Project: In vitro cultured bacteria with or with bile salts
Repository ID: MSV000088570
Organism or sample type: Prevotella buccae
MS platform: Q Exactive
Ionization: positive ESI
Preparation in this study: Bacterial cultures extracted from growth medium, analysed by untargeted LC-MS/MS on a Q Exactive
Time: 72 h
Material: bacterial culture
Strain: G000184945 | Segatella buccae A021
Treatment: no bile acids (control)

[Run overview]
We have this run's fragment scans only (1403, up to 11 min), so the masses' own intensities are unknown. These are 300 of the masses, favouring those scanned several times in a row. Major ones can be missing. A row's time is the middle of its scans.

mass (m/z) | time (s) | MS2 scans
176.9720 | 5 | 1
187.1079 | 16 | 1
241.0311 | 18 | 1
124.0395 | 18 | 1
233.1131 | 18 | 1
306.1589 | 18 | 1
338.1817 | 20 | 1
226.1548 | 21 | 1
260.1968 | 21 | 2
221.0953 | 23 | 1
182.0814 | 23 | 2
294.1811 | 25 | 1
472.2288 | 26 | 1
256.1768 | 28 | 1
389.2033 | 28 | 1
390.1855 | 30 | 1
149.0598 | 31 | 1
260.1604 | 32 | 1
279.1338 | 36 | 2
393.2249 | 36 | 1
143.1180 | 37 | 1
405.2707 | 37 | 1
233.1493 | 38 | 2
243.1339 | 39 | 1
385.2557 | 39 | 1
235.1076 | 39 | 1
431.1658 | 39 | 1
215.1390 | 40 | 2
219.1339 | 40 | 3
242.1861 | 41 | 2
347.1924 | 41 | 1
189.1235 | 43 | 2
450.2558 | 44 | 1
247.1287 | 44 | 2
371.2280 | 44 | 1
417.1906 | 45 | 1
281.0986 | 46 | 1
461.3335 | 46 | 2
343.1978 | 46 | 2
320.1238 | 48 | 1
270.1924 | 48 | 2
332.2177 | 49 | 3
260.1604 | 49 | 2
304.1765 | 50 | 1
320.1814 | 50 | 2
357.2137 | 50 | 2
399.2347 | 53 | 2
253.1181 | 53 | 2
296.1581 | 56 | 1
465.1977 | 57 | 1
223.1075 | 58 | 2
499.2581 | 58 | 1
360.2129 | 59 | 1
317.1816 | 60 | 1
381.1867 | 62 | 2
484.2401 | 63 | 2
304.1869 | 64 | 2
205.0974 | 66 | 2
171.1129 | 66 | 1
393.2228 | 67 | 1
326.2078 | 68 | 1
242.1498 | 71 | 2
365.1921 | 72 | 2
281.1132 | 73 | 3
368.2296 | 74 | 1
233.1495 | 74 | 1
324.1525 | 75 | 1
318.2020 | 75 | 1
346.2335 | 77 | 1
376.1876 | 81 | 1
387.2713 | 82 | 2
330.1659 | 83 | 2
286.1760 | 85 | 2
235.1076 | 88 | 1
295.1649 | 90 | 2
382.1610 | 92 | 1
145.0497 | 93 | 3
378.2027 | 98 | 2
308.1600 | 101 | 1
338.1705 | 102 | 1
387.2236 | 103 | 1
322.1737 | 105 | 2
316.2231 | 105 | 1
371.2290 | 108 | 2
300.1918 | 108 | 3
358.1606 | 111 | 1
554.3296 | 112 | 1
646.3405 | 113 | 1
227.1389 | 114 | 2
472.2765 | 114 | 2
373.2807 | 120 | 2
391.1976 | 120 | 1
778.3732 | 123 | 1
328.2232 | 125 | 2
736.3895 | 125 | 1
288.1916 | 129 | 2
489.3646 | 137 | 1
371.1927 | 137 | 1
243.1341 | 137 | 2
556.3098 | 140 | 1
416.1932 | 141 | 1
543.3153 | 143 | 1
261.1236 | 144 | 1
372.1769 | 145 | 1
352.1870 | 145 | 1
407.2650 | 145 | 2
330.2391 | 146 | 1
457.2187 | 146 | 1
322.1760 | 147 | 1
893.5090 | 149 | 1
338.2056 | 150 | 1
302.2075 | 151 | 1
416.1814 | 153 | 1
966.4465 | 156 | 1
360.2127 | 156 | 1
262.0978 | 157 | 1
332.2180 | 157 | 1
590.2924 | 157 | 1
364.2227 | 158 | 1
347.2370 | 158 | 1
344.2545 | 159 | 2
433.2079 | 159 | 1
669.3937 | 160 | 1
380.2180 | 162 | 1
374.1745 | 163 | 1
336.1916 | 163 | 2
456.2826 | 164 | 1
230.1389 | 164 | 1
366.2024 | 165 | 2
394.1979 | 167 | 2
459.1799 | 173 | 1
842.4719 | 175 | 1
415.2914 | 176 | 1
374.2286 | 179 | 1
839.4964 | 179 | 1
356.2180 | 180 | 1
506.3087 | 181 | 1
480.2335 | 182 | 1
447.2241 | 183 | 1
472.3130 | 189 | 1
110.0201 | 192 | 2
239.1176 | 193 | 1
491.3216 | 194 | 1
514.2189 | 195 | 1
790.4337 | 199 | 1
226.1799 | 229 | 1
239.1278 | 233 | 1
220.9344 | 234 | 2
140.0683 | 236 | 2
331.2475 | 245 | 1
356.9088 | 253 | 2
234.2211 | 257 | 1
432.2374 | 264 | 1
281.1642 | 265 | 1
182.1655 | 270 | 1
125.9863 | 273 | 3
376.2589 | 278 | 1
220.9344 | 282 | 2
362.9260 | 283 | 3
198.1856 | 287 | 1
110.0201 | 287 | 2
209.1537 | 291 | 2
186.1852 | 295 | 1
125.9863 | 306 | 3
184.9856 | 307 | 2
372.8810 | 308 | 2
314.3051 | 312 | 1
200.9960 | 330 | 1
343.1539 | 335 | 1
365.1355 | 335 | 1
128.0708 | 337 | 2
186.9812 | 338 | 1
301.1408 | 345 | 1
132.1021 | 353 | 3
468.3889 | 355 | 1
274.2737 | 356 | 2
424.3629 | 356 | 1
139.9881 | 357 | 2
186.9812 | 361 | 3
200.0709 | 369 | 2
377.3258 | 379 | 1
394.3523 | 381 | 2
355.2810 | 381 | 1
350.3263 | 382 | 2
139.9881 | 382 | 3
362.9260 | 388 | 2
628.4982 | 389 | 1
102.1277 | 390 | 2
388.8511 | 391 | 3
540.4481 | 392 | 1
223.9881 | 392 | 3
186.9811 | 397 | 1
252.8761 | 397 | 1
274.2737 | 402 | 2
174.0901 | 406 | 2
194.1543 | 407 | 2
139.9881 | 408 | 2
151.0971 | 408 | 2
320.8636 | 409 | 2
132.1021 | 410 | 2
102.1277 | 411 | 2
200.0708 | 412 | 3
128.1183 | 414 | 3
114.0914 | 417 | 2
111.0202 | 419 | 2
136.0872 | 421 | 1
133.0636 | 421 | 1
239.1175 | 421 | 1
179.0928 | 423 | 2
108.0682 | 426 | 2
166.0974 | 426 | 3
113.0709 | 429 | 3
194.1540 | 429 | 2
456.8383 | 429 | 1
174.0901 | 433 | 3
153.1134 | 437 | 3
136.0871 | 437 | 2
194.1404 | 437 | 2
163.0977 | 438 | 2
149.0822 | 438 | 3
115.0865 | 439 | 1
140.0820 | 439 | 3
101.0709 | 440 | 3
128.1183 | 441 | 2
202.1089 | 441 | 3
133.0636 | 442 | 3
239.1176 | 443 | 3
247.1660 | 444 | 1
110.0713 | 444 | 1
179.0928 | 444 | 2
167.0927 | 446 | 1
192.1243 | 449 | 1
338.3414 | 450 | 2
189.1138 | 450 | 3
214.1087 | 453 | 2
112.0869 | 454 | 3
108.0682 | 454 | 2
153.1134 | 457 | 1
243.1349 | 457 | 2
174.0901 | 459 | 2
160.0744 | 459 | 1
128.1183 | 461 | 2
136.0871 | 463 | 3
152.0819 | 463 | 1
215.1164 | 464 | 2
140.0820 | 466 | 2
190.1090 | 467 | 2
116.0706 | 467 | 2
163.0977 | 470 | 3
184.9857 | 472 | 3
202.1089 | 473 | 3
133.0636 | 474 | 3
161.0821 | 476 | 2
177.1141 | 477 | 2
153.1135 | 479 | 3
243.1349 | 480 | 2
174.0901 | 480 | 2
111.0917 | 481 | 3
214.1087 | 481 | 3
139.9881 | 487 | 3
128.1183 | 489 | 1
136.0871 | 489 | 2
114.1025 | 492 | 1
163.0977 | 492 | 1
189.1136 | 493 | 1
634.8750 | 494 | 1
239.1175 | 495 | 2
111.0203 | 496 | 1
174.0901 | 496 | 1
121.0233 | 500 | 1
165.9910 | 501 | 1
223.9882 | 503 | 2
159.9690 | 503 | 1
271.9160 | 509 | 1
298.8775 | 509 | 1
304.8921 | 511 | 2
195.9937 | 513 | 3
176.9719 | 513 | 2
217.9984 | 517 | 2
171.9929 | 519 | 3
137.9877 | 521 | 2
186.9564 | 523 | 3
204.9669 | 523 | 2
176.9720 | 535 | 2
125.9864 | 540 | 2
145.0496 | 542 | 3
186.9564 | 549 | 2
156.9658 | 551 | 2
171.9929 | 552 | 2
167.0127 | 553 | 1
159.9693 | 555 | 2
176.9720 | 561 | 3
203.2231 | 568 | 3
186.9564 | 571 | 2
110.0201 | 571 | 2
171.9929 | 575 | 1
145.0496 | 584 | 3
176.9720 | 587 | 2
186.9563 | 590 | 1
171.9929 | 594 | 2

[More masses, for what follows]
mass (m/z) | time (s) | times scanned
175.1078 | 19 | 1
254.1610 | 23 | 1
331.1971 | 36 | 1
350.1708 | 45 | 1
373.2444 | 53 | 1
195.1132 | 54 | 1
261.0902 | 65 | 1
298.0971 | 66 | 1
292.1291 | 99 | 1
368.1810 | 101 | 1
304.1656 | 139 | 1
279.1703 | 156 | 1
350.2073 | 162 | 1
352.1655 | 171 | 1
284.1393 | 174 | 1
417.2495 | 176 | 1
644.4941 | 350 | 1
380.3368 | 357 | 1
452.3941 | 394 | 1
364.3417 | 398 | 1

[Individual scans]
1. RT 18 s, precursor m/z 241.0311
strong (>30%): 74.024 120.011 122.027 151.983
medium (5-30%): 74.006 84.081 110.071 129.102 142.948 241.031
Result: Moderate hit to Cystine, NC(CSSCC(N)C(=O)O)C(=O)O; C6H12N2O4S2 as [M+H]+. The formula is firmer than the structure.
Peaks:
  74.006 C2H4NS+
  74.024 C2H4NO2+
  120.011 C3H6NO2S+
  122.027 C3H8NO2S+
  151.983 C3H6NO2S2+ (C3H7NO2 lost)
  241.031 C6H13N2O4S2+ (precursor)

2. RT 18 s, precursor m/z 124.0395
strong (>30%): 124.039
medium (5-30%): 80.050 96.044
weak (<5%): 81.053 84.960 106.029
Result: [M+H]+ of C6H5NO2; best candidate, uncertain: nicotinic acid, O=C(O)c1cccnc1. Likely class: Pyridines and derivatives.
Chance of each structure for C6H5NO2 [M+H]+:
  nicotinic acid, O=C(O)c1cccnc1, p=0.65
  Isonicotinic acid, O=C(O)c1ccncc1, p=0.18
  not listed, p=0.17
Peaks:
  80.050 C5H6N+ (CO2 lost)
  96.044 C5H6NO+ (CO lost)
  106.029 C6H4NO+ (H2O lost)
  124.039 C6H6NO2+ (precursor)

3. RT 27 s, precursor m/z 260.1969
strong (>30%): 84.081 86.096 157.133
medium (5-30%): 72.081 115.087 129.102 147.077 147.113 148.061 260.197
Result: [M+H]+ of C12H25N3O3. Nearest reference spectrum Lysyl-Isoleucine, CCC(C)C(NC(=O)C(N)CCCCN)C(=O)O; the fit is partial, so an isomer is as likely.
Peaks:
  72.081 C4H10N+
  84.081 C5H10N+
  86.096 C5H12N+
  129.102 C6H13N2O+
  147.077 C5H11N2O3+
  147.113 C6H15N2O2+
  260.197 C12H26N3O3+ (precursor)

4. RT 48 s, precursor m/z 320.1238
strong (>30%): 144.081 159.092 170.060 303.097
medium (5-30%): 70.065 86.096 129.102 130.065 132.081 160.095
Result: [M+H]+ of C15H17N3O5; probably Tryptophyl-Aspartate, NC(Cc1c[nH]c2ccccc12)C(=O)NC(CC(=O)O)C(=O)O or a near isomer.
Peaks:
  70.065 C4H8N+
  86.096 C5H12N+
  129.102 C6H13N2O+
  130.065 C9H8N+
  132.081 C9H10N+
  144.081 C10H10N+
  159.092 C10H11N2+
  170.060 C11H8NO+
  303.097 C15H15N2O5+ (NH3 lost)

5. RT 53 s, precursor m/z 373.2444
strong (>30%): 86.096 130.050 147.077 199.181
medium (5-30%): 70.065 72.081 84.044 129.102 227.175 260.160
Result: Tentatively Ile-Ile-Gln, CCC(C)C(N)C(=O)NC(C(=O)NC(CCC(N)=O)C(=O)O)C(C)CC or a related isomer (C17H32N4O5, [M+H]+).
Chance of each structure for C17H32N4O5 [M+H]+:
  Ile-Ile-Gln, CCC(C)C(N)C(=O)NC(C(=O)NC(CCC(N)=O)C(=O)O)C(C)CC, p=0.12
  Ile-Leu-Gln, CCC(C)C(N)C(=O)NC(CC(C)C)C(=O)NC(CCC(N)=O)C(=O)O, p=0.04
  Leu-Leu-Gln, CC(C)CC(N)C(=O)NC(CC(C)C)C(=O)NC(CCC(N)=O)C(=O)O, p=0.03
  not listed, p=0.81
Peaks:
  70.065 C4H8N+
  72.081 C4H10N+
  84.044 C4H6NO+
  86.096 C5H12N+
  129.102 C6H13N2O+
  130.050 C5H8NO3+
  147.077 C5H11N2O3+
  199.181 C11H23N2O+
  227.175 C12H23N2O2+
  260.160 C11H22N3O4+

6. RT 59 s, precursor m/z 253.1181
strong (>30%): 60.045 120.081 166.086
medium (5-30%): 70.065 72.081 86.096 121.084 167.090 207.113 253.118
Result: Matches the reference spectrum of Ser-phe. Formula C12H16N2O4, ion [M+H]+, structure NC(CO)C(=O)NC(Cc1ccccc1)C(=O)O.
Peaks:
  60.045 C2H6NO+
  70.065 C4H8N+
  72.081 C4H10N+
  86.096 C5H12N+
  120.081 C8H10N+ phenylalanine immonium
  166.086 C9H12NO2+ (piece *NC(Cc1ccccc1)C(=O)O)
  207.113 C11H15N2O2+ (CH2O2 lost)
  253.118 C12H17N2O4+ (precursor)

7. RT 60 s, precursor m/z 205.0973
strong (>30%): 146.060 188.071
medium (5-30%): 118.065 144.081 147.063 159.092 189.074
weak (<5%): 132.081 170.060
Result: C11H12N2O2, seen as [M+H]+. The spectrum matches Tryptophan, NC(Cc1c[nH]c2ccccc12)C(=O)O (MSI level 2). Ambiguous: O=C(O)CNCc1c[nH]c2ccccc12 fits too.
Peaks:
  118.065 C8H8N+ (C3H5NO2 lost)
  132.081 C9H10N+ (C2H3NO2 lost)
  144.081 C10H10N+ (CH3NO2 lost)
  146.060 C9H8NO+ (C2H5NO lost)
  159.092 C10H11N2+ (CH2O2 lost)
  170.060 C11H8NO+ (H2O + NH3 lost)
  188.071 C11H10NO2+ (NH3 lost)

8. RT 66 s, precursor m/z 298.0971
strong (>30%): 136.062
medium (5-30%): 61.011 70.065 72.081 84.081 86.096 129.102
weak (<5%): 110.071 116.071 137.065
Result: Formula C11H15N5O3S, ion [M+H]+. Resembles 5'-methylthioadenosine (CSCC1OC(n2cnc3c(N)ncnc32)C(O)C1O) but not peak for peak; possibly an isomer.
Peaks:
  61.011 C2H5S+
  136.062 C5H6N5+

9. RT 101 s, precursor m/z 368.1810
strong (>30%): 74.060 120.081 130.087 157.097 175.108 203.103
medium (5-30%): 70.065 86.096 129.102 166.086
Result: Tentatively Thr-Thr-Phe, CC(O)C(N)C(=O)NC(C(=O)NC(Cc1ccccc1)C(=O)O)C(C)O or a related isomer (C17H25N3O6, [M+H]+). Likely class: Polypeptides.
Peaks:
  70.065 C4H8N+
  74.060 C3H8NO+
  86.096 C5H12N+
  120.081 C8H10N+
  129.102 C6H13N2O+
  130.087 C6H12NO2+
  157.097 C7H13N2O2+
  166.086 C9H12NO2+
  175.108 C7H15N2O3+
  203.103 C8H15N2O4+

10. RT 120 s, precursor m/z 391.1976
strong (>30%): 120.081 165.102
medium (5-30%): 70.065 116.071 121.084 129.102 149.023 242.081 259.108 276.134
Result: Tentatively Phe-Gln-Pro, NC(=O)CCC(NC(=O)C(N)Cc1ccccc1)C(=O)N1CCCC1C(=O)O or a related isomer (C19H26N4O5, [M+H]+).
Peaks:
  70.065 C4H8N+
  116.071 C5H10NO2+
  120.081 C8H10N+
  129.102 C6H13N2O+
  149.023 C8H5O3+
  165.102 C9H13N2O+
  242.081 C14H12NO3+
  259.108 C14H15N2O3+
  276.134 C14H18N3O3+

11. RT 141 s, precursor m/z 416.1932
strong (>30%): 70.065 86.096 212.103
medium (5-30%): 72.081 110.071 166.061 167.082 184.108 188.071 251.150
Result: Tentatively NC(=O)CC(NC(=O)C1CCCN1)C(=O)NC(Cc1c[nH]c2ccccc12)C(=O)O or a related isomer (C20H25N5O5, [M+H]+).
Peaks:
  70.065 C4H8N+
  72.081 C4H10N+
  86.096 C5H12N+
  110.071 C5H8N3+
  166.061 C7H8N3O2+
  167.082 C8H11N2O2+
  184.108 C8H14N3O2+
  188.071 C11H10NO2+
  212.103 C9H14N3O3+
  251.150 C12H19N4O2+

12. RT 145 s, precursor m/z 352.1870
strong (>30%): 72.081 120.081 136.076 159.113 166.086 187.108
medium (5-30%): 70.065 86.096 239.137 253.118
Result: Tentatively Val-Ser-Phe, CC(C)C(N)C(=O)NC(CO)C(=O)NC(Cc1ccccc1)C(=O)O or a related isomer (C17H25N3O5, [M+H]+). Likely class: Polypeptides.
Peaks:
  70.065 C4H8N+
  72.081 C4H10N+
  86.096 C5H12N+
  120.081 C8H10N+
  136.076 C8H10NO+
  159.113 C7H15N2O2+
  166.086 C9H12NO2+
  187.108 C8H15N2O3+
  253.118 C12H17N2O4+ (C5H9NO lost)

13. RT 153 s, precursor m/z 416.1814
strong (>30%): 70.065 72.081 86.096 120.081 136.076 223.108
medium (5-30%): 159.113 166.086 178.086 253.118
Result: Tentatively Tyr-Ser-Phe, NC(Cc1ccc(O)cc1)C(=O)NC(CO)C(=O)NC(Cc1ccccc1)C(=O)O or a related isomer (C21H25N3O6, [M+H]+).
Chance of each structure for C21H25N3O6 [M+H]+:
  Tyr-Ser-Phe, NC(Cc1ccc(O)cc1)C(=O)NC(CO)C(=O)NC(Cc1ccccc1)C(=O)O, p=0.23
  Ser-Tyr-Phe, NC(CO)C(=O)NC(Cc1ccc(O)cc1)C(=O)NC(Cc1ccccc1)C(=O)O, p=0.05
  not listed, p=0.72
Peaks:
  70.065 C4H8N+
  72.081 C4H10N+
  86.096 C5H12N+
  120.081 C8H10N+
  136.076 C8H10NO+
  159.113 C7H15N2O2+
  166.086 C9H12NO2+
  178.086 C10H12NO2+
  223.108 C11H15N2O3+
  253.118 C12H17N2O4+

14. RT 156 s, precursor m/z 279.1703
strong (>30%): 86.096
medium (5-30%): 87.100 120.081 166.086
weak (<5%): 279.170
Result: Tentatively H-Leu-Phe-OH, CC(C)CC(N)C(=O)NC(Cc1ccccc1)C(=O)O or a related isomer (C15H22N2O3, [M+H]+). Likely class: Carboxylic acids and derivatives.
Peaks:
  86.096 C5H12N+
  120.081 C8H10N+
  166.086 C9H12NO2+
  279.170 C15H23N2O3+ (precursor)

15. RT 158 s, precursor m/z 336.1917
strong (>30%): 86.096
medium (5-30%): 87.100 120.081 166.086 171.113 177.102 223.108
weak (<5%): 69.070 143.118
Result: Tentatively Ile-Gly-Phe, CCC(C)C(N)C(=O)NCC(=O)NC(Cc1ccccc1)C(=O)O or a related isomer (C17H25N3O4, [M+H]+).
Peaks:
  69.070 C5H9+
  86.096 C5H12N+
  120.081 C8H10N+
  143.118 C7H15N2O+
  166.086 C9H12NO2+
  171.113 C8H15N2O2+
  177.102 C10H13N2O+
  223.108 C11H15N2O3+

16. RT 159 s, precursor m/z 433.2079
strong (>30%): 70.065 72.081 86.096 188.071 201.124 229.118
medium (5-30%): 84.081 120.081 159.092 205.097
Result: Tentatively CC(C)C(N)C(=O)NC(CCC(=O)O)C(=O)NC(Cc1c[nH]c2ccccc12)C(=O)O or a related isomer (C21H28N4O6, [M+H]+).
Chance of each structure for C21H28N4O6 [M+H]+:
  CC(C)C(N)C(=O)NC(CCC(=O)O)C(=O)NC(Cc1c[nH]c2ccccc12)C(=O)O, p=0.34
  CC(C)C(NC(=O)C(N)CCC(=O)O)C(=O)NC(Cc1c[nH]c2ccccc12)C(=O)O, p=0.07
  not listed, p=0.59
Peaks:
  70.065 C4H8N+
  72.081 C4H10N+
  84.081 C5H10N+
  86.096 C5H12N+
  120.081 C8H10N+
  159.092 C10H11N2+
  188.071 C11H10NO2+
  201.124 C9H17N2O3+
  205.097 C11H13N2O2+
  229.118 C10H17N2O4+

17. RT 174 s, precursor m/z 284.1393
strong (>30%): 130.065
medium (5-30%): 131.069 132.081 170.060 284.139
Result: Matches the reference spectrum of cyclo(L-Trp-L-Pro). Formula C16H17N3O2, ion [M+H]+, structure C12CCCN1C(=O)C(Cc1c[nH]c3ccccc13)NC2=O.
Peaks:
  130.065 C9H8N+ indolylmethyl (quinolinium)
  132.081 C9H10N+ (piece *Cc1c[nH]c2ccccc12)
  170.060 C11H8NO+
  284.139 C16H18N3O2+ (precursor)

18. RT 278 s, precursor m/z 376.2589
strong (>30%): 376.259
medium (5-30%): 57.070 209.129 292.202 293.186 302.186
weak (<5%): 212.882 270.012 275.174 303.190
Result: [M+H]+ of C21H33N3O3; best candidate, uncertain: CC(C)(C)C(=O)Nc1cc(NC(=O)C(C)(C)C)cc(NC(=O)C(C)(C)C)c1. This scan alone may not settle the call.
Chance of each structure for C21H33N3O3 [M+H]+:
  CC(C)(C)C(=O)Nc1cc(NC(=O)C(C)(C)C)cc(NC(=O)C(C)(C)C)c1, p=0.69
  not listed, p=0.31
Peaks:
  57.070 C4H9+
  209.129 C11H17N2O2+
  292.202 C16H26N3O2+ (C5H8O lost)
  293.186 C16H25N2O3+ (C5H9N lost)
  302.186 C17H24N3O2+ (C4H10O lost)
  376.259 C21H34N3O3+ (precursor)

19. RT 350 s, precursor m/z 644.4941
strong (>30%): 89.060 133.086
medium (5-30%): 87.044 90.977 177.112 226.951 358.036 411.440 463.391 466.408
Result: Tentatively CCCCCCCCCCCCOCCOCCOCCOCCOCCOCCOCCOCCOCCOCCO or a related isomer (C32H66O11, [M+NH4]+). Likely class: Organooxygen compounds.
Peaks:
  87.044 C4H7O2+
  89.060 C4H9O2+
  133.086 C6H13O3+
  177.112 C8H17O4+

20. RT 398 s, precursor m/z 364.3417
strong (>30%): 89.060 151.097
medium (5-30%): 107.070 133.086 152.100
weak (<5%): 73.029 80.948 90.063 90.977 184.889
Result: Tentatively 2-[2-(2-tetradecoxyethoxy)ethoxy]ethanol, CCCCCCCCCCCCCCOCCOCCOCCO or a related isomer (C20H42O4, [M+NH4]+).
Peaks:
  73.029 C3H5O2+
  107.070 C4H11O3+
  151.097 C6H15O4+

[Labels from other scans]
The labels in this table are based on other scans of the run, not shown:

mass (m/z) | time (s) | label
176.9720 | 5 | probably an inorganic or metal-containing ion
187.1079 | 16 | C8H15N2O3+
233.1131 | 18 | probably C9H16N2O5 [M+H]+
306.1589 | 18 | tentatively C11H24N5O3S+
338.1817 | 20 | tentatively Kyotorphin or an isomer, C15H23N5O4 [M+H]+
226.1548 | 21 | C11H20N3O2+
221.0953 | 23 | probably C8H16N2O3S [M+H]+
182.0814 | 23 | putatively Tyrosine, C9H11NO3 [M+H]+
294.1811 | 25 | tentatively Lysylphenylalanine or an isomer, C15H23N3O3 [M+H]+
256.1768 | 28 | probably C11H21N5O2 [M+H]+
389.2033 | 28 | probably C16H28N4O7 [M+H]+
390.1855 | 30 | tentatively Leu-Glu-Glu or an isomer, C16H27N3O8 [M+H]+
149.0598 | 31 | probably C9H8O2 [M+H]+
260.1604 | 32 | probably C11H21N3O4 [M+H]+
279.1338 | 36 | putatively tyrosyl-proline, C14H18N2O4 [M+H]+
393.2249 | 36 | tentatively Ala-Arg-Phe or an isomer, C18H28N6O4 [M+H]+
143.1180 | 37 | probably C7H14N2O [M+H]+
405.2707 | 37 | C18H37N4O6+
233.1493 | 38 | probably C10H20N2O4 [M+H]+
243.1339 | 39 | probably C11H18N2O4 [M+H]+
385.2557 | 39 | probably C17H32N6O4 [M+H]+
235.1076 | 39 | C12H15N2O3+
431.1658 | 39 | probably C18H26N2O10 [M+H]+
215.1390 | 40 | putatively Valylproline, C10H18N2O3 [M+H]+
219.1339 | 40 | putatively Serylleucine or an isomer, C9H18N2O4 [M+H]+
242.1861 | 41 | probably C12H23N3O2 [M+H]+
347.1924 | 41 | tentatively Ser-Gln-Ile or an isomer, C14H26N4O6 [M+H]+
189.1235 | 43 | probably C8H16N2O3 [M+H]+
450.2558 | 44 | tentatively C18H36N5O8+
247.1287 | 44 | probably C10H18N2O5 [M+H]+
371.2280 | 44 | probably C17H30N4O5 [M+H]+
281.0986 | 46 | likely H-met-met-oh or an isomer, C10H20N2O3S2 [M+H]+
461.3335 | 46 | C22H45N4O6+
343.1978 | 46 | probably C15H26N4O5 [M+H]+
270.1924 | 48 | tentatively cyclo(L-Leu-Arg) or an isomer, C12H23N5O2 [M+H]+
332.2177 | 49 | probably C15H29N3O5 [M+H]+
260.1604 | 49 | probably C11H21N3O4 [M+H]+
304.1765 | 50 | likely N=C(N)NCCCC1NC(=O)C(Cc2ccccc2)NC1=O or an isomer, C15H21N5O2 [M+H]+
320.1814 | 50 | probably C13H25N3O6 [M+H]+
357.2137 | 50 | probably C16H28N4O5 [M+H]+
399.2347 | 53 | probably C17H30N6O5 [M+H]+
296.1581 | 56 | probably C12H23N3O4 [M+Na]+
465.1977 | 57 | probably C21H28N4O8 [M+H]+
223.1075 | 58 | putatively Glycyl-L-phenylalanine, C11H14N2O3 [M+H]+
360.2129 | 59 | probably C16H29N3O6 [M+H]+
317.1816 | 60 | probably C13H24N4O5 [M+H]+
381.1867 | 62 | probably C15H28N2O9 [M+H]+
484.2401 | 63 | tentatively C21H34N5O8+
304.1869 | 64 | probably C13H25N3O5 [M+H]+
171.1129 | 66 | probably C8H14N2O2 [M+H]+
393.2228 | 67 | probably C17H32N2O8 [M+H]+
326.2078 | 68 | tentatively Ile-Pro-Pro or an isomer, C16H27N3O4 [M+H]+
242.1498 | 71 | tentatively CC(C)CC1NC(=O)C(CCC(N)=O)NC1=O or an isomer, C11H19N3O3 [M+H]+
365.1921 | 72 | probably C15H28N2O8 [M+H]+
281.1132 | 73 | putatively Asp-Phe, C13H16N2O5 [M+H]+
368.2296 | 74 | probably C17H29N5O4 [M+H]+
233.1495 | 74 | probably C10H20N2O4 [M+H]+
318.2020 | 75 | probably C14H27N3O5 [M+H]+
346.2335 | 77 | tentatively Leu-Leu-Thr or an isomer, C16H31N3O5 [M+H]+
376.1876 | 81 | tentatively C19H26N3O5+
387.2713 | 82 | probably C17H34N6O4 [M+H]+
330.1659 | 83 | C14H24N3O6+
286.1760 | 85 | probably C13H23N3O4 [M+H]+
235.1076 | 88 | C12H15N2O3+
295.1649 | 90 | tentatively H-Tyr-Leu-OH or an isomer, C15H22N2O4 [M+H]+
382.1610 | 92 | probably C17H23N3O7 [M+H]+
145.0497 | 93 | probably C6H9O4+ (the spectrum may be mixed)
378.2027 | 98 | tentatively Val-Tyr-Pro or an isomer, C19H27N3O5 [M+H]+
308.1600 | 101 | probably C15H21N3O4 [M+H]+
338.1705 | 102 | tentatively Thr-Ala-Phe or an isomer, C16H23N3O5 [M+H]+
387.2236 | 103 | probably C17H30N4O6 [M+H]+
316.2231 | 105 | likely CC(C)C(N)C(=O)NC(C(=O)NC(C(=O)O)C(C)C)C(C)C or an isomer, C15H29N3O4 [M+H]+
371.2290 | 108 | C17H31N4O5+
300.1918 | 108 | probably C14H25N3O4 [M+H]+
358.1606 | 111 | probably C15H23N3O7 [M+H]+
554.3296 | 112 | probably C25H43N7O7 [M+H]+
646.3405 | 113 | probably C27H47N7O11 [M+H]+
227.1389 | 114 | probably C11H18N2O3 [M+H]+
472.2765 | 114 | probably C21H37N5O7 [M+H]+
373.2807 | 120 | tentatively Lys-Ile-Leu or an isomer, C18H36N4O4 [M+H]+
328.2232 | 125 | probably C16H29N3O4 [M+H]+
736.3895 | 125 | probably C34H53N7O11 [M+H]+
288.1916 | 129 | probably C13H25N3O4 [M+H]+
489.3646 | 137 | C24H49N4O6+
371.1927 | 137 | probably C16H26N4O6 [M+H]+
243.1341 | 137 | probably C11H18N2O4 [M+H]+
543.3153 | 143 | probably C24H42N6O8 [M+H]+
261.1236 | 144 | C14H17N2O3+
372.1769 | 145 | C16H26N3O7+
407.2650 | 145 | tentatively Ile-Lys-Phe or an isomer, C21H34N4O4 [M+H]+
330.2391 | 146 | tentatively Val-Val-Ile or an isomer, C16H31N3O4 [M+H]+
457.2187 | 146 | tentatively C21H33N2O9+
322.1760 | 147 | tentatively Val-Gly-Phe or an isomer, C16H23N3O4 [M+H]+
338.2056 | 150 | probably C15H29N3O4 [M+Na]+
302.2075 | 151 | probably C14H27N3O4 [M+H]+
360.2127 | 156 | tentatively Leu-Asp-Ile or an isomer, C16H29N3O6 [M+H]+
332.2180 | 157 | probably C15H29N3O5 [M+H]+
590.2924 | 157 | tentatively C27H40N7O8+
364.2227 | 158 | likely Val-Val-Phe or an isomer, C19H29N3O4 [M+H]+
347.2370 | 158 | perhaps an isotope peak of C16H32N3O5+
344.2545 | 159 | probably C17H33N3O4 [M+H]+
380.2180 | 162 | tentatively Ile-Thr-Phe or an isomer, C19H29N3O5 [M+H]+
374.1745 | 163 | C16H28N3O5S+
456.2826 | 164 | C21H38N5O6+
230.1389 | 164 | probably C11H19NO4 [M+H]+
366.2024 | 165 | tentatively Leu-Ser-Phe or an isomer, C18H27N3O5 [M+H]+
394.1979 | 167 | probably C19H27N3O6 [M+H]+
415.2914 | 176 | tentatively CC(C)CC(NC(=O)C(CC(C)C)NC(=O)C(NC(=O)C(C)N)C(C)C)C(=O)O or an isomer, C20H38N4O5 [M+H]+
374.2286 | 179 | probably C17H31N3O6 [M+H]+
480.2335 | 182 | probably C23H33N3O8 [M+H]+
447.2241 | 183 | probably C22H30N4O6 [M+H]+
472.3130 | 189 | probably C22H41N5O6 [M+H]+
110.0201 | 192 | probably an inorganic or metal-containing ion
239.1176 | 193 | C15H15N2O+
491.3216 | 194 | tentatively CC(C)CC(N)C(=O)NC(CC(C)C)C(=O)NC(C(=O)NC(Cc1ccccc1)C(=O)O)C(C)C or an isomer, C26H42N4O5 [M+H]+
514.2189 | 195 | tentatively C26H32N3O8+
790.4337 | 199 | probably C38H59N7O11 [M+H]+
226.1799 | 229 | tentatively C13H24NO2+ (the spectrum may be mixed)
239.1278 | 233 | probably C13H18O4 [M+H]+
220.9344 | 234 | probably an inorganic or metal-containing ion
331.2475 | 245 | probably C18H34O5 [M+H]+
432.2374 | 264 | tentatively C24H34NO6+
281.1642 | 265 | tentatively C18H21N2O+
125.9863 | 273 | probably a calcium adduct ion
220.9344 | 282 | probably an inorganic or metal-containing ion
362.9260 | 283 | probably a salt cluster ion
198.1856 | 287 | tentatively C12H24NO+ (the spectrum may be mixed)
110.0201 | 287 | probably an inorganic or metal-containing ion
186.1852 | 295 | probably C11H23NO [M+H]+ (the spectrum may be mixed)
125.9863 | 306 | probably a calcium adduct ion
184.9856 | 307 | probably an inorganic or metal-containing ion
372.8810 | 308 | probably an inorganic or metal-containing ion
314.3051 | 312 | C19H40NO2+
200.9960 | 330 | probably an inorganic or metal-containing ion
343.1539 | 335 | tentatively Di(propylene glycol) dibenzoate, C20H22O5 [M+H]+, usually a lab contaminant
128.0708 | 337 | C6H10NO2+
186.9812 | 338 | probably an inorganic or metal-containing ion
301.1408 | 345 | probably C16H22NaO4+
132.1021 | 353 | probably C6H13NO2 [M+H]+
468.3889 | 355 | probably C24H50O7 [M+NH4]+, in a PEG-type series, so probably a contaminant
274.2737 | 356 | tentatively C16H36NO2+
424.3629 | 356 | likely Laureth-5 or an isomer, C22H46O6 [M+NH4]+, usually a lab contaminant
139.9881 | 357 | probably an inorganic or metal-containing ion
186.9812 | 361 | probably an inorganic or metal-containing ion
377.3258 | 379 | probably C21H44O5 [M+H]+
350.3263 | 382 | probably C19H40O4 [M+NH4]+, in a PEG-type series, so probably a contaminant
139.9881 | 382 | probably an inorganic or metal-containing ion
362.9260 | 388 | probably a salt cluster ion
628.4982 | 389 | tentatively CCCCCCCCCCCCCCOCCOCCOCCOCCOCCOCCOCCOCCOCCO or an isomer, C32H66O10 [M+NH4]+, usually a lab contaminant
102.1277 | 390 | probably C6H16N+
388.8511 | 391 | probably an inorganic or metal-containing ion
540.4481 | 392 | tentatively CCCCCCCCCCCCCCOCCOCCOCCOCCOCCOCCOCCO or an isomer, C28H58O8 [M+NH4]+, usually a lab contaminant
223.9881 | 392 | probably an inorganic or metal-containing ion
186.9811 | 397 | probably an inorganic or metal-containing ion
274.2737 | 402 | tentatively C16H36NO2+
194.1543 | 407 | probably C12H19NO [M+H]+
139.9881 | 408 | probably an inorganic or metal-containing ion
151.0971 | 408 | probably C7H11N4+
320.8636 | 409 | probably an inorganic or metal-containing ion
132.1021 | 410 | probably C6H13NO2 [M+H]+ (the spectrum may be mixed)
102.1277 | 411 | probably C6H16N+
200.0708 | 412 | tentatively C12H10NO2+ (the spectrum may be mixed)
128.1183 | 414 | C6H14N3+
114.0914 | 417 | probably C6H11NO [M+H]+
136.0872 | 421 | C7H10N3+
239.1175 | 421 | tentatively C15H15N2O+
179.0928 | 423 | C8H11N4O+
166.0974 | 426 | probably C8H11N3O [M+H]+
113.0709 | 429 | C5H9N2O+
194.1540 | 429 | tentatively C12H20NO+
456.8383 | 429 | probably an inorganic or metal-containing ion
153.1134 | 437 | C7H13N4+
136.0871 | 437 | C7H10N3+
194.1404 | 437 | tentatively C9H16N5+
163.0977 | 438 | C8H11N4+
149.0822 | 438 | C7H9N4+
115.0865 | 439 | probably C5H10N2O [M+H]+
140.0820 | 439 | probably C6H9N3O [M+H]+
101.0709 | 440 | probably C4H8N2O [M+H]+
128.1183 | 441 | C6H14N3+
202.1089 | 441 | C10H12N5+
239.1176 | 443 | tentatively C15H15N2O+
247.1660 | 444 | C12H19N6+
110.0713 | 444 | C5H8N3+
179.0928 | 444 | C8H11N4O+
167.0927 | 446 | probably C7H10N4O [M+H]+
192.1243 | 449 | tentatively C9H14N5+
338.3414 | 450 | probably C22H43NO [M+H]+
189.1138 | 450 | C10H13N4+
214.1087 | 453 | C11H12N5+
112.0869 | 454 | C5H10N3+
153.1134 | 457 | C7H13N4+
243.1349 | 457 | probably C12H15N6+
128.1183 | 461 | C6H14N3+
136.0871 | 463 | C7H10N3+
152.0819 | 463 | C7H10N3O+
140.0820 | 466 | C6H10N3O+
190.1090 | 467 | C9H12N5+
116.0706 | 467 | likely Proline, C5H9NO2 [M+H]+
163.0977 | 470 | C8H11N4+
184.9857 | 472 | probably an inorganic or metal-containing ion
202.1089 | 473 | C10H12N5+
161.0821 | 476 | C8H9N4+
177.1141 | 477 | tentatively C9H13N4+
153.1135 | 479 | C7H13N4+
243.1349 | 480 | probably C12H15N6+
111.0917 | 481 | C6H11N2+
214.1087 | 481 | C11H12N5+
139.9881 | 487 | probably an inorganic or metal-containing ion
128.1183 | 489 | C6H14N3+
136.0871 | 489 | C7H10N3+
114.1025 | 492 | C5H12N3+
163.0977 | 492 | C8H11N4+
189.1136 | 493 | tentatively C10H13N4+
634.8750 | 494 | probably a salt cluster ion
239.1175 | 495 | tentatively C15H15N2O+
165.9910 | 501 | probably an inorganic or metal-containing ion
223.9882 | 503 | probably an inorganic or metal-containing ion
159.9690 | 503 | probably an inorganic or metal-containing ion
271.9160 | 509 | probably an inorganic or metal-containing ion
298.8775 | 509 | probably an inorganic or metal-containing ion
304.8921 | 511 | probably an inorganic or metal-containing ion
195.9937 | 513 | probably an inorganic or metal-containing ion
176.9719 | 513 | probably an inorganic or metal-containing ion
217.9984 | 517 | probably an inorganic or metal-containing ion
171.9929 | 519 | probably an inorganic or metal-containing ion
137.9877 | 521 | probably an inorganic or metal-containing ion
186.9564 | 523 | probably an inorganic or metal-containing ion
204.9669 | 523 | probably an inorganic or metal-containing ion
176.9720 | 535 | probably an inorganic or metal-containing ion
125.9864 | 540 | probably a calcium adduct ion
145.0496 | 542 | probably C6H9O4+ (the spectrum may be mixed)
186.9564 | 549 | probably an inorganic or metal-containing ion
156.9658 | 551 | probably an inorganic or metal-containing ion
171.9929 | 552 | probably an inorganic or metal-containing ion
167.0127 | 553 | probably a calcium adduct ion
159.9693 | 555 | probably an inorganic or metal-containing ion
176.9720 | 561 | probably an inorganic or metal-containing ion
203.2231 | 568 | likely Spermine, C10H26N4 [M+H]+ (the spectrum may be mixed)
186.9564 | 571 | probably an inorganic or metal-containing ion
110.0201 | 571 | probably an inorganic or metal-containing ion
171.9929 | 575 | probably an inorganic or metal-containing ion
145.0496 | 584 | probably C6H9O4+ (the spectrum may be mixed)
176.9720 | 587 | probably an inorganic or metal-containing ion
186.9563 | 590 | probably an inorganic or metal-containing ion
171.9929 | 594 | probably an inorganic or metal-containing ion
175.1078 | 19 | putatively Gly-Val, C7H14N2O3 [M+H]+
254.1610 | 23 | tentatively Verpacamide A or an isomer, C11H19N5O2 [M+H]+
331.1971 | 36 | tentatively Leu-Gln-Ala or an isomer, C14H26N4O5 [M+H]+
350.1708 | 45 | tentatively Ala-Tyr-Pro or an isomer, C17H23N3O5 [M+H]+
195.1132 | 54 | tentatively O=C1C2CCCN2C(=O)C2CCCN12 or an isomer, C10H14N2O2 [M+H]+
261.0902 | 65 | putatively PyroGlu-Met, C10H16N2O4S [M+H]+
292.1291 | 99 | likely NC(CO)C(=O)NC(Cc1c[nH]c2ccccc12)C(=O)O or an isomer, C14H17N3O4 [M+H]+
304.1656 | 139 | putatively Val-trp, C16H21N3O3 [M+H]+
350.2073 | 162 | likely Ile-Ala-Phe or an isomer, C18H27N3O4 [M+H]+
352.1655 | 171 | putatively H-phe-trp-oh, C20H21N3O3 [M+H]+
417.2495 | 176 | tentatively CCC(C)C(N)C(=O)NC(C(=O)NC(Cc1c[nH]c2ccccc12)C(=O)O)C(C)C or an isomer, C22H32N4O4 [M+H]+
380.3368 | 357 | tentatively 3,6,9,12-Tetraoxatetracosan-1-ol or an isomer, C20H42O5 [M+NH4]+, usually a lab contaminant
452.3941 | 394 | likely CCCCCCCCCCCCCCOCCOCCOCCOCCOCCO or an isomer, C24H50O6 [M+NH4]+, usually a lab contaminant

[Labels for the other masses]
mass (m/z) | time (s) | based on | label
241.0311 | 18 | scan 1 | tentatively Cystine or an isomer, C6H12N2O4S2 [M+H]+
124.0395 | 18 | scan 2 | tentatively nicotinic acid, C6H5NO2 [M+H]+
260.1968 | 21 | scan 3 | tentatively Lysyl-Isoleucine or an isomer, C12H25N3O3 [M+H]+
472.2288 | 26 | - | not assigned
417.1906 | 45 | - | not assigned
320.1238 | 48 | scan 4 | likely Tryptophyl-Aspartate or an isomer, C15H17N3O5 [M+H]+
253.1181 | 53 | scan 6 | putatively Ser-phe, C12H16N2O4 [M+H]+
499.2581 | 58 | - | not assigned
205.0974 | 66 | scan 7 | putatively Tryptophan or an isomer, C11H12N2O2 [M+H]+
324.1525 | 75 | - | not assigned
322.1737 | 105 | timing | probably [M+Na]+ of the molecule that gives 300.1918 (C14H25N3O4)
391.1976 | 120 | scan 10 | tentatively Phe-Gln-Pro or an isomer, C19H26N4O5 [M+H]+
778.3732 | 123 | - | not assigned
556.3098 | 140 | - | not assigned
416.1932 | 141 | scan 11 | tentatively NC(=O)CC(NC(=O)C1CCCN1)C(=O)NC(Cc1c[nH]c2ccccc12)C(=O)O or an isomer, C20H25N5O5 [M+H]+
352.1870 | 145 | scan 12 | tentatively Val-Ser-Phe or an isomer, C17H25N3O5 [M+H]+
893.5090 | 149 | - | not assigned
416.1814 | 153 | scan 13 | tentatively Tyr-Ser-Phe or an isomer, C21H25N3O6 [M+H]+
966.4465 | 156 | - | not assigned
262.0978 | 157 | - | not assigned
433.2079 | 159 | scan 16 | tentatively CC(C)C(N)C(=O)NC(CCC(=O)O)C(=O)NC(Cc1c[nH]c2ccccc12)C(=O)O or an isomer, C21H28N4O6 [M+H]+
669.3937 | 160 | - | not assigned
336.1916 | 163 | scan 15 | tentatively Ile-Gly-Phe or an isomer, C17H25N3O4 [M+H]+
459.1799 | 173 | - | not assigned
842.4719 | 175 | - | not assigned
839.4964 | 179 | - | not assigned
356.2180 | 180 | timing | probably [M+H-H2O]+ of the molecule that gives 374.2286 (C17H31N3O6)
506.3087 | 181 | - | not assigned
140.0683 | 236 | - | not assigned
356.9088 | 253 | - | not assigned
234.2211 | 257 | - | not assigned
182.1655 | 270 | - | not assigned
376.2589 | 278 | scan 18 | tentatively CC(C)(C)C(=O)Nc1cc(NC(=O)C(C)(C)C)cc(NC(=O)C(C)(C)C)c1, C21H33N3O3 [M+H]+, usually a lab contaminant
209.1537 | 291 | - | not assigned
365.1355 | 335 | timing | probably [M+Na]+ of the molecule that gives 343.1539 (tentatively Di(propylene glycol) dibenzoate), usually a lab contaminant
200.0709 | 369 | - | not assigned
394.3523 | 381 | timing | probably [M+NH4]+ of the molecule that gives 377.3258 (C21H44O5)
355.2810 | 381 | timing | probably [M+Na]+ of the molecule that gives 350.3263 (C19H40O4), in a PEG-type series, so probably a contaminant
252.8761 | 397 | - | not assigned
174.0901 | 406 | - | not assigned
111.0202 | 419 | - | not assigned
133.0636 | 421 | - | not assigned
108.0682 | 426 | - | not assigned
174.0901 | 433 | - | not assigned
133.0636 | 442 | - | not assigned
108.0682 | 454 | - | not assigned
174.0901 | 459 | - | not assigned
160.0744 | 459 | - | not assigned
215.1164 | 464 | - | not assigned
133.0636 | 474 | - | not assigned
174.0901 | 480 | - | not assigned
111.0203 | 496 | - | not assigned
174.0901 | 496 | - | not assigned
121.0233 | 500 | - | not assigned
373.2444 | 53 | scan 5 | tentatively Ile-Ile-Gln or an isomer, C17H32N4O5 [M+H]+
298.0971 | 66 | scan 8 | tentatively 5'-methylthioadenosine or an isomer, C11H15N5O3S [M+H]+
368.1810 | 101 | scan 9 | tentatively Thr-Thr-Phe or an isomer, C17H25N3O6 [M+H]+
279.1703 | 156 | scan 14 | tentatively H-Leu-Phe-OH or an isomer, C15H22N2O3 [M+H]+
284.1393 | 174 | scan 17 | putatively cyclo(L-Trp-L-Pro), C16H17N3O2 [M+H]+
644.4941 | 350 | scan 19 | tentatively CCCCCCCCCCCCOCCOCCOCCOCCOCCOCCOCCOCCOCCOCCO or an isomer, C32H66O11 [M+NH4]+, usually a lab contaminant
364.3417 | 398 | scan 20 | tentatively 2-[2-(2-tetradecoxyethoxy)ethoxy]ethanol or an isomer, C20H42O4 [M+NH4]+, usually a lab contaminant

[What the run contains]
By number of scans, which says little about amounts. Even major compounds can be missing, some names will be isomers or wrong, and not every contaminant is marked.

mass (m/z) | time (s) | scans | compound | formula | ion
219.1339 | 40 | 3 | putatively Serylleucine or an isomer | C9H18N2O4 | [M+H]+
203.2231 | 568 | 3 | likely Spermine (the spectrum may be mixed) | C10H26N4 | [M+H]+
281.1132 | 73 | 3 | putatively Asp-Phe | C13H16N2O5 | [M+H]+
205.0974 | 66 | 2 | putatively Tryptophan or an isomer | C11H12N2O2 | [M+H]+
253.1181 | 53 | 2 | putatively Ser-phe | C12H16N2O4 | [M+H]+
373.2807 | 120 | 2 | tentatively Lys-Ile-Leu or an isomer | C18H36N4O4 | [M+H]+
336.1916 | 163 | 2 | tentatively Ile-Gly-Phe or an isomer | C17H25N3O4 | [M+H]+
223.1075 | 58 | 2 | putatively Glycyl-L-phenylalanine | C11H14N2O3 | [M+H]+
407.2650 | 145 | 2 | tentatively Ile-Lys-Phe or an isomer | C21H34N4O4 | [M+H]+
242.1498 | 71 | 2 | tentatively CC(C)CC1NC(=O)C(CCC(N)=O)NC1=O or an isomer | C11H19N3O3 | [M+H]+
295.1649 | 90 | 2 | tentatively H-Tyr-Leu-OH or an isomer | C15H22N2O4 | [M+H]+
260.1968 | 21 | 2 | tentatively Lysyl-Isoleucine or an isomer | C12H25N3O3 | [M+H]+
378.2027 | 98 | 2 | tentatively Val-Tyr-Pro or an isomer | C19H27N3O5 | [M+H]+
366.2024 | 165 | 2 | tentatively Leu-Ser-Phe or an isomer | C18H27N3O5 | [M+H]+
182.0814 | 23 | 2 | putatively Tyrosine | C9H11NO3 | [M+H]+
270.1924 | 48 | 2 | tentatively cyclo(L-Leu-Arg) or an isomer | C12H23N5O2 | [M+H]+
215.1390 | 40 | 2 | putatively Valylproline | C10H18N2O3 | [M+H]+
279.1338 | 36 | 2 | putatively tyrosyl-proline | C14H18N2O4 | [M+H]+
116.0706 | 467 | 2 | likely Proline | C5H9NO2 | [M+H]+
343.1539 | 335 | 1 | tentatively Di(propylene glycol) dibenzoate, usually a lab contaminant | C20H22O5 | [M+H]+
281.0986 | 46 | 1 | likely H-met-met-oh or an isomer | C10H20N2O3S2 | [M+H]+
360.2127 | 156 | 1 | tentatively Leu-Asp-Ile or an isomer | C16H29N3O6 | [M+H]+
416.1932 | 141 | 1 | tentatively NC(=O)CC(NC(=O)C1CCCN1)C(=O)NC(Cc1c[nH]c2ccccc12)C(=O)O or an isomer | C20H25N5O5 | [M+H]+
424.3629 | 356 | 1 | likely Laureth-5 or an isomer, usually a lab contaminant | C22H46O6 | [M+NH4]+
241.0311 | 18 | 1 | tentatively Cystine or an isomer | C6H12N2O4S2 | [M+H]+
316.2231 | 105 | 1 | likely CC(C)C(N)C(=O)NC(C(=O)NC(C(=O)O)C(C)C)C(C)C or an isomer | C15H29N3O4 | [M+H]+
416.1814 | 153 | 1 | tentatively Tyr-Ser-Phe or an isomer | C21H25N3O6 | [M+H]+
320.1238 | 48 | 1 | likely Tryptophyl-Aspartate or an isomer | C15H17N3O5 | [M+H]+
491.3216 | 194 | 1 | tentatively CC(C)CC(N)C(=O)NC(CC(C)C)C(=O)NC(C(=O)NC(Cc1ccccc1)C(=O)O)C(C)C or an isomer | C26H42N4O5 | [M+H]+
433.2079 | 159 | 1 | tentatively CC(C)C(N)C(=O)NC(CCC(=O)O)C(=O)NC(Cc1c[nH]c2ccccc12)C(=O)O or an isomer | C21H28N4O6 | [M+H]+
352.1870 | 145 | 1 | tentatively Val-Ser-Phe or an isomer | C17H25N3O5 | [M+H]+
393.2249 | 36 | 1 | tentatively Ala-Arg-Phe or an isomer | C18H28N6O4 | [M+H]+
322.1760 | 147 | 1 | tentatively Val-Gly-Phe or an isomer | C16H23N3O4 | [M+H]+
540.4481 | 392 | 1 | tentatively CCCCCCCCCCCCCCOCCOCCOCCOCCOCCOCCOCCO or an isomer, usually a lab contaminant | C28H58O8 | [M+NH4]+
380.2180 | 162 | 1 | tentatively Ile-Thr-Phe or an isomer | C19H29N3O5 | [M+H]+
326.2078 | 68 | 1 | tentatively Ile-Pro-Pro or an isomer | C16H27N3O4 | [M+H]+
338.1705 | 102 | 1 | tentatively Thr-Ala-Phe or an isomer | C16H23N3O5 | [M+H]+
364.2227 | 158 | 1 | likely Val-Val-Phe or an isomer | C19H29N3O4 | [M+H]+
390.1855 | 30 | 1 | tentatively Leu-Glu-Glu or an isomer | C16H27N3O8 | [M+H]+
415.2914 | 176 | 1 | tentatively CC(C)CC(NC(=O)C(CC(C)C)NC(=O)C(NC(=O)C(C)N)C(C)C)C(=O)O or an isomer | C20H38N4O5 | [M+H]+
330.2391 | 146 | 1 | tentatively Val-Val-Ile or an isomer | C16H31N3O4 | [M+H]+
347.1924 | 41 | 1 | tentatively Ser-Gln-Ile or an isomer | C14H26N4O6 | [M+H]+
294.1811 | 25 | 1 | tentatively Lysylphenylalanine or an isomer | C15H23N3O3 | [M+H]+
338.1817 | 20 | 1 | tentatively Kyotorphin or an isomer | C15H23N5O4 | [M+H]+
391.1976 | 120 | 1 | tentatively Phe-Gln-Pro or an isomer | C19H26N4O5 | [M+H]+
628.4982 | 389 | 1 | tentatively CCCCCCCCCCCCCCOCCOCCOCCOCCOCCOCCOCCOCCOCCO or an isomer, usually a lab contaminant | C32H66O10 | [M+NH4]+
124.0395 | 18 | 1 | tentatively nicotinic acid | C6H5NO2 | [M+H]+
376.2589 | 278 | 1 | tentatively CC(C)(C)C(=O)Nc1cc(NC(=O)C(C)(C)C)cc(NC(=O)C(C)(C)C)c1, usually a lab contaminant | C21H33N3O3 | [M+H]+
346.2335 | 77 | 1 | tentatively Leu-Leu-Thr or an isomer | C16H31N3O5 | [M+H]+
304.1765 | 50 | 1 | likely N=C(N)NCCCC1NC(=O)C(Cc2ccccc2)NC1=O or an isomer | C15H21N5O2 | [M+H]+
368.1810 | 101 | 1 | tentatively Thr-Thr-Phe or an isomer | C17H25N3O6 | [M+H]+
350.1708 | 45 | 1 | tentatively Ala-Tyr-Pro or an isomer | C17H23N3O5 | [M+H]+
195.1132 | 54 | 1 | tentatively O=C1C2CCCN2C(=O)C2CCCN12 or an isomer | C10H14N2O2 | [M+H]+
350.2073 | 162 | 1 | likely Ile-Ala-Phe or an isomer | C18H27N3O4 | [M+H]+
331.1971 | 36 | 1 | tentatively Leu-Gln-Ala or an isomer | C14H26N4O5 | [M+H]+
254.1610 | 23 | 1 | tentatively Verpacamide A or an isomer | C11H19N5O2 | [M+H]+
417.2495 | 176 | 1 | tentatively CCC(C)C(N)C(=O)NC(C(=O)NC(Cc1c[nH]c2ccccc12)C(=O)O)C(C)C or an isomer | C22H32N4O4 | [M+H]+
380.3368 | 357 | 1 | tentatively 3,6,9,12-Tetraoxatetracosan-1-ol or an isomer, usually a lab contaminant | C20H42O5 | [M+NH4]+
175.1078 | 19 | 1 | putatively Gly-Val | C7H14N2O3 | [M+H]+
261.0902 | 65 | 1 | putatively PyroGlu-Met | C10H16N2O4S | [M+H]+
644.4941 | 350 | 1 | tentatively CCCCCCCCCCCCOCCOCCOCCOCCOCCOCCOCCOCCOCCOCCO or an isomer, usually a lab contaminant | C32H66O11 | [M+NH4]+
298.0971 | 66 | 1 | tentatively 5'-methylthioadenosine or an isomer | C11H15N5O3S | [M+H]+
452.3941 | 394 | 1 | likely CCCCCCCCCCCCCCOCCOCCOCCOCCOCCO or an isomer, usually a lab contaminant | C24H50O6 | [M+NH4]+
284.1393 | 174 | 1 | putatively cyclo(L-Trp-L-Pro) | C16H17N3O2 | [M+H]+
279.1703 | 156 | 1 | tentatively H-Leu-Phe-OH or an isomer | C15H22N2O3 | [M+H]+
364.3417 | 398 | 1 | tentatively 2-[2-(2-tetradecoxyethoxy)ethoxy]ethanol or an isomer, usually a lab contaminant | C20H42O4 | [M+NH4]+
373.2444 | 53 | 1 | tentatively Ile-Ile-Gln or an isomer | C17H32N4O5 | [M+H]+
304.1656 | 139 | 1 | putatively Val-trp | C16H21N3O3 | [M+H]+
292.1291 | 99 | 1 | likely NC(CO)C(=O)NC(Cc1c[nH]c2ccccc12)C(=O)O or an isomer | C14H17N3O4 | [M+H]+
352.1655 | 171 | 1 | putatively H-phe-trp-oh | C20H21N3O3 | [M+H]+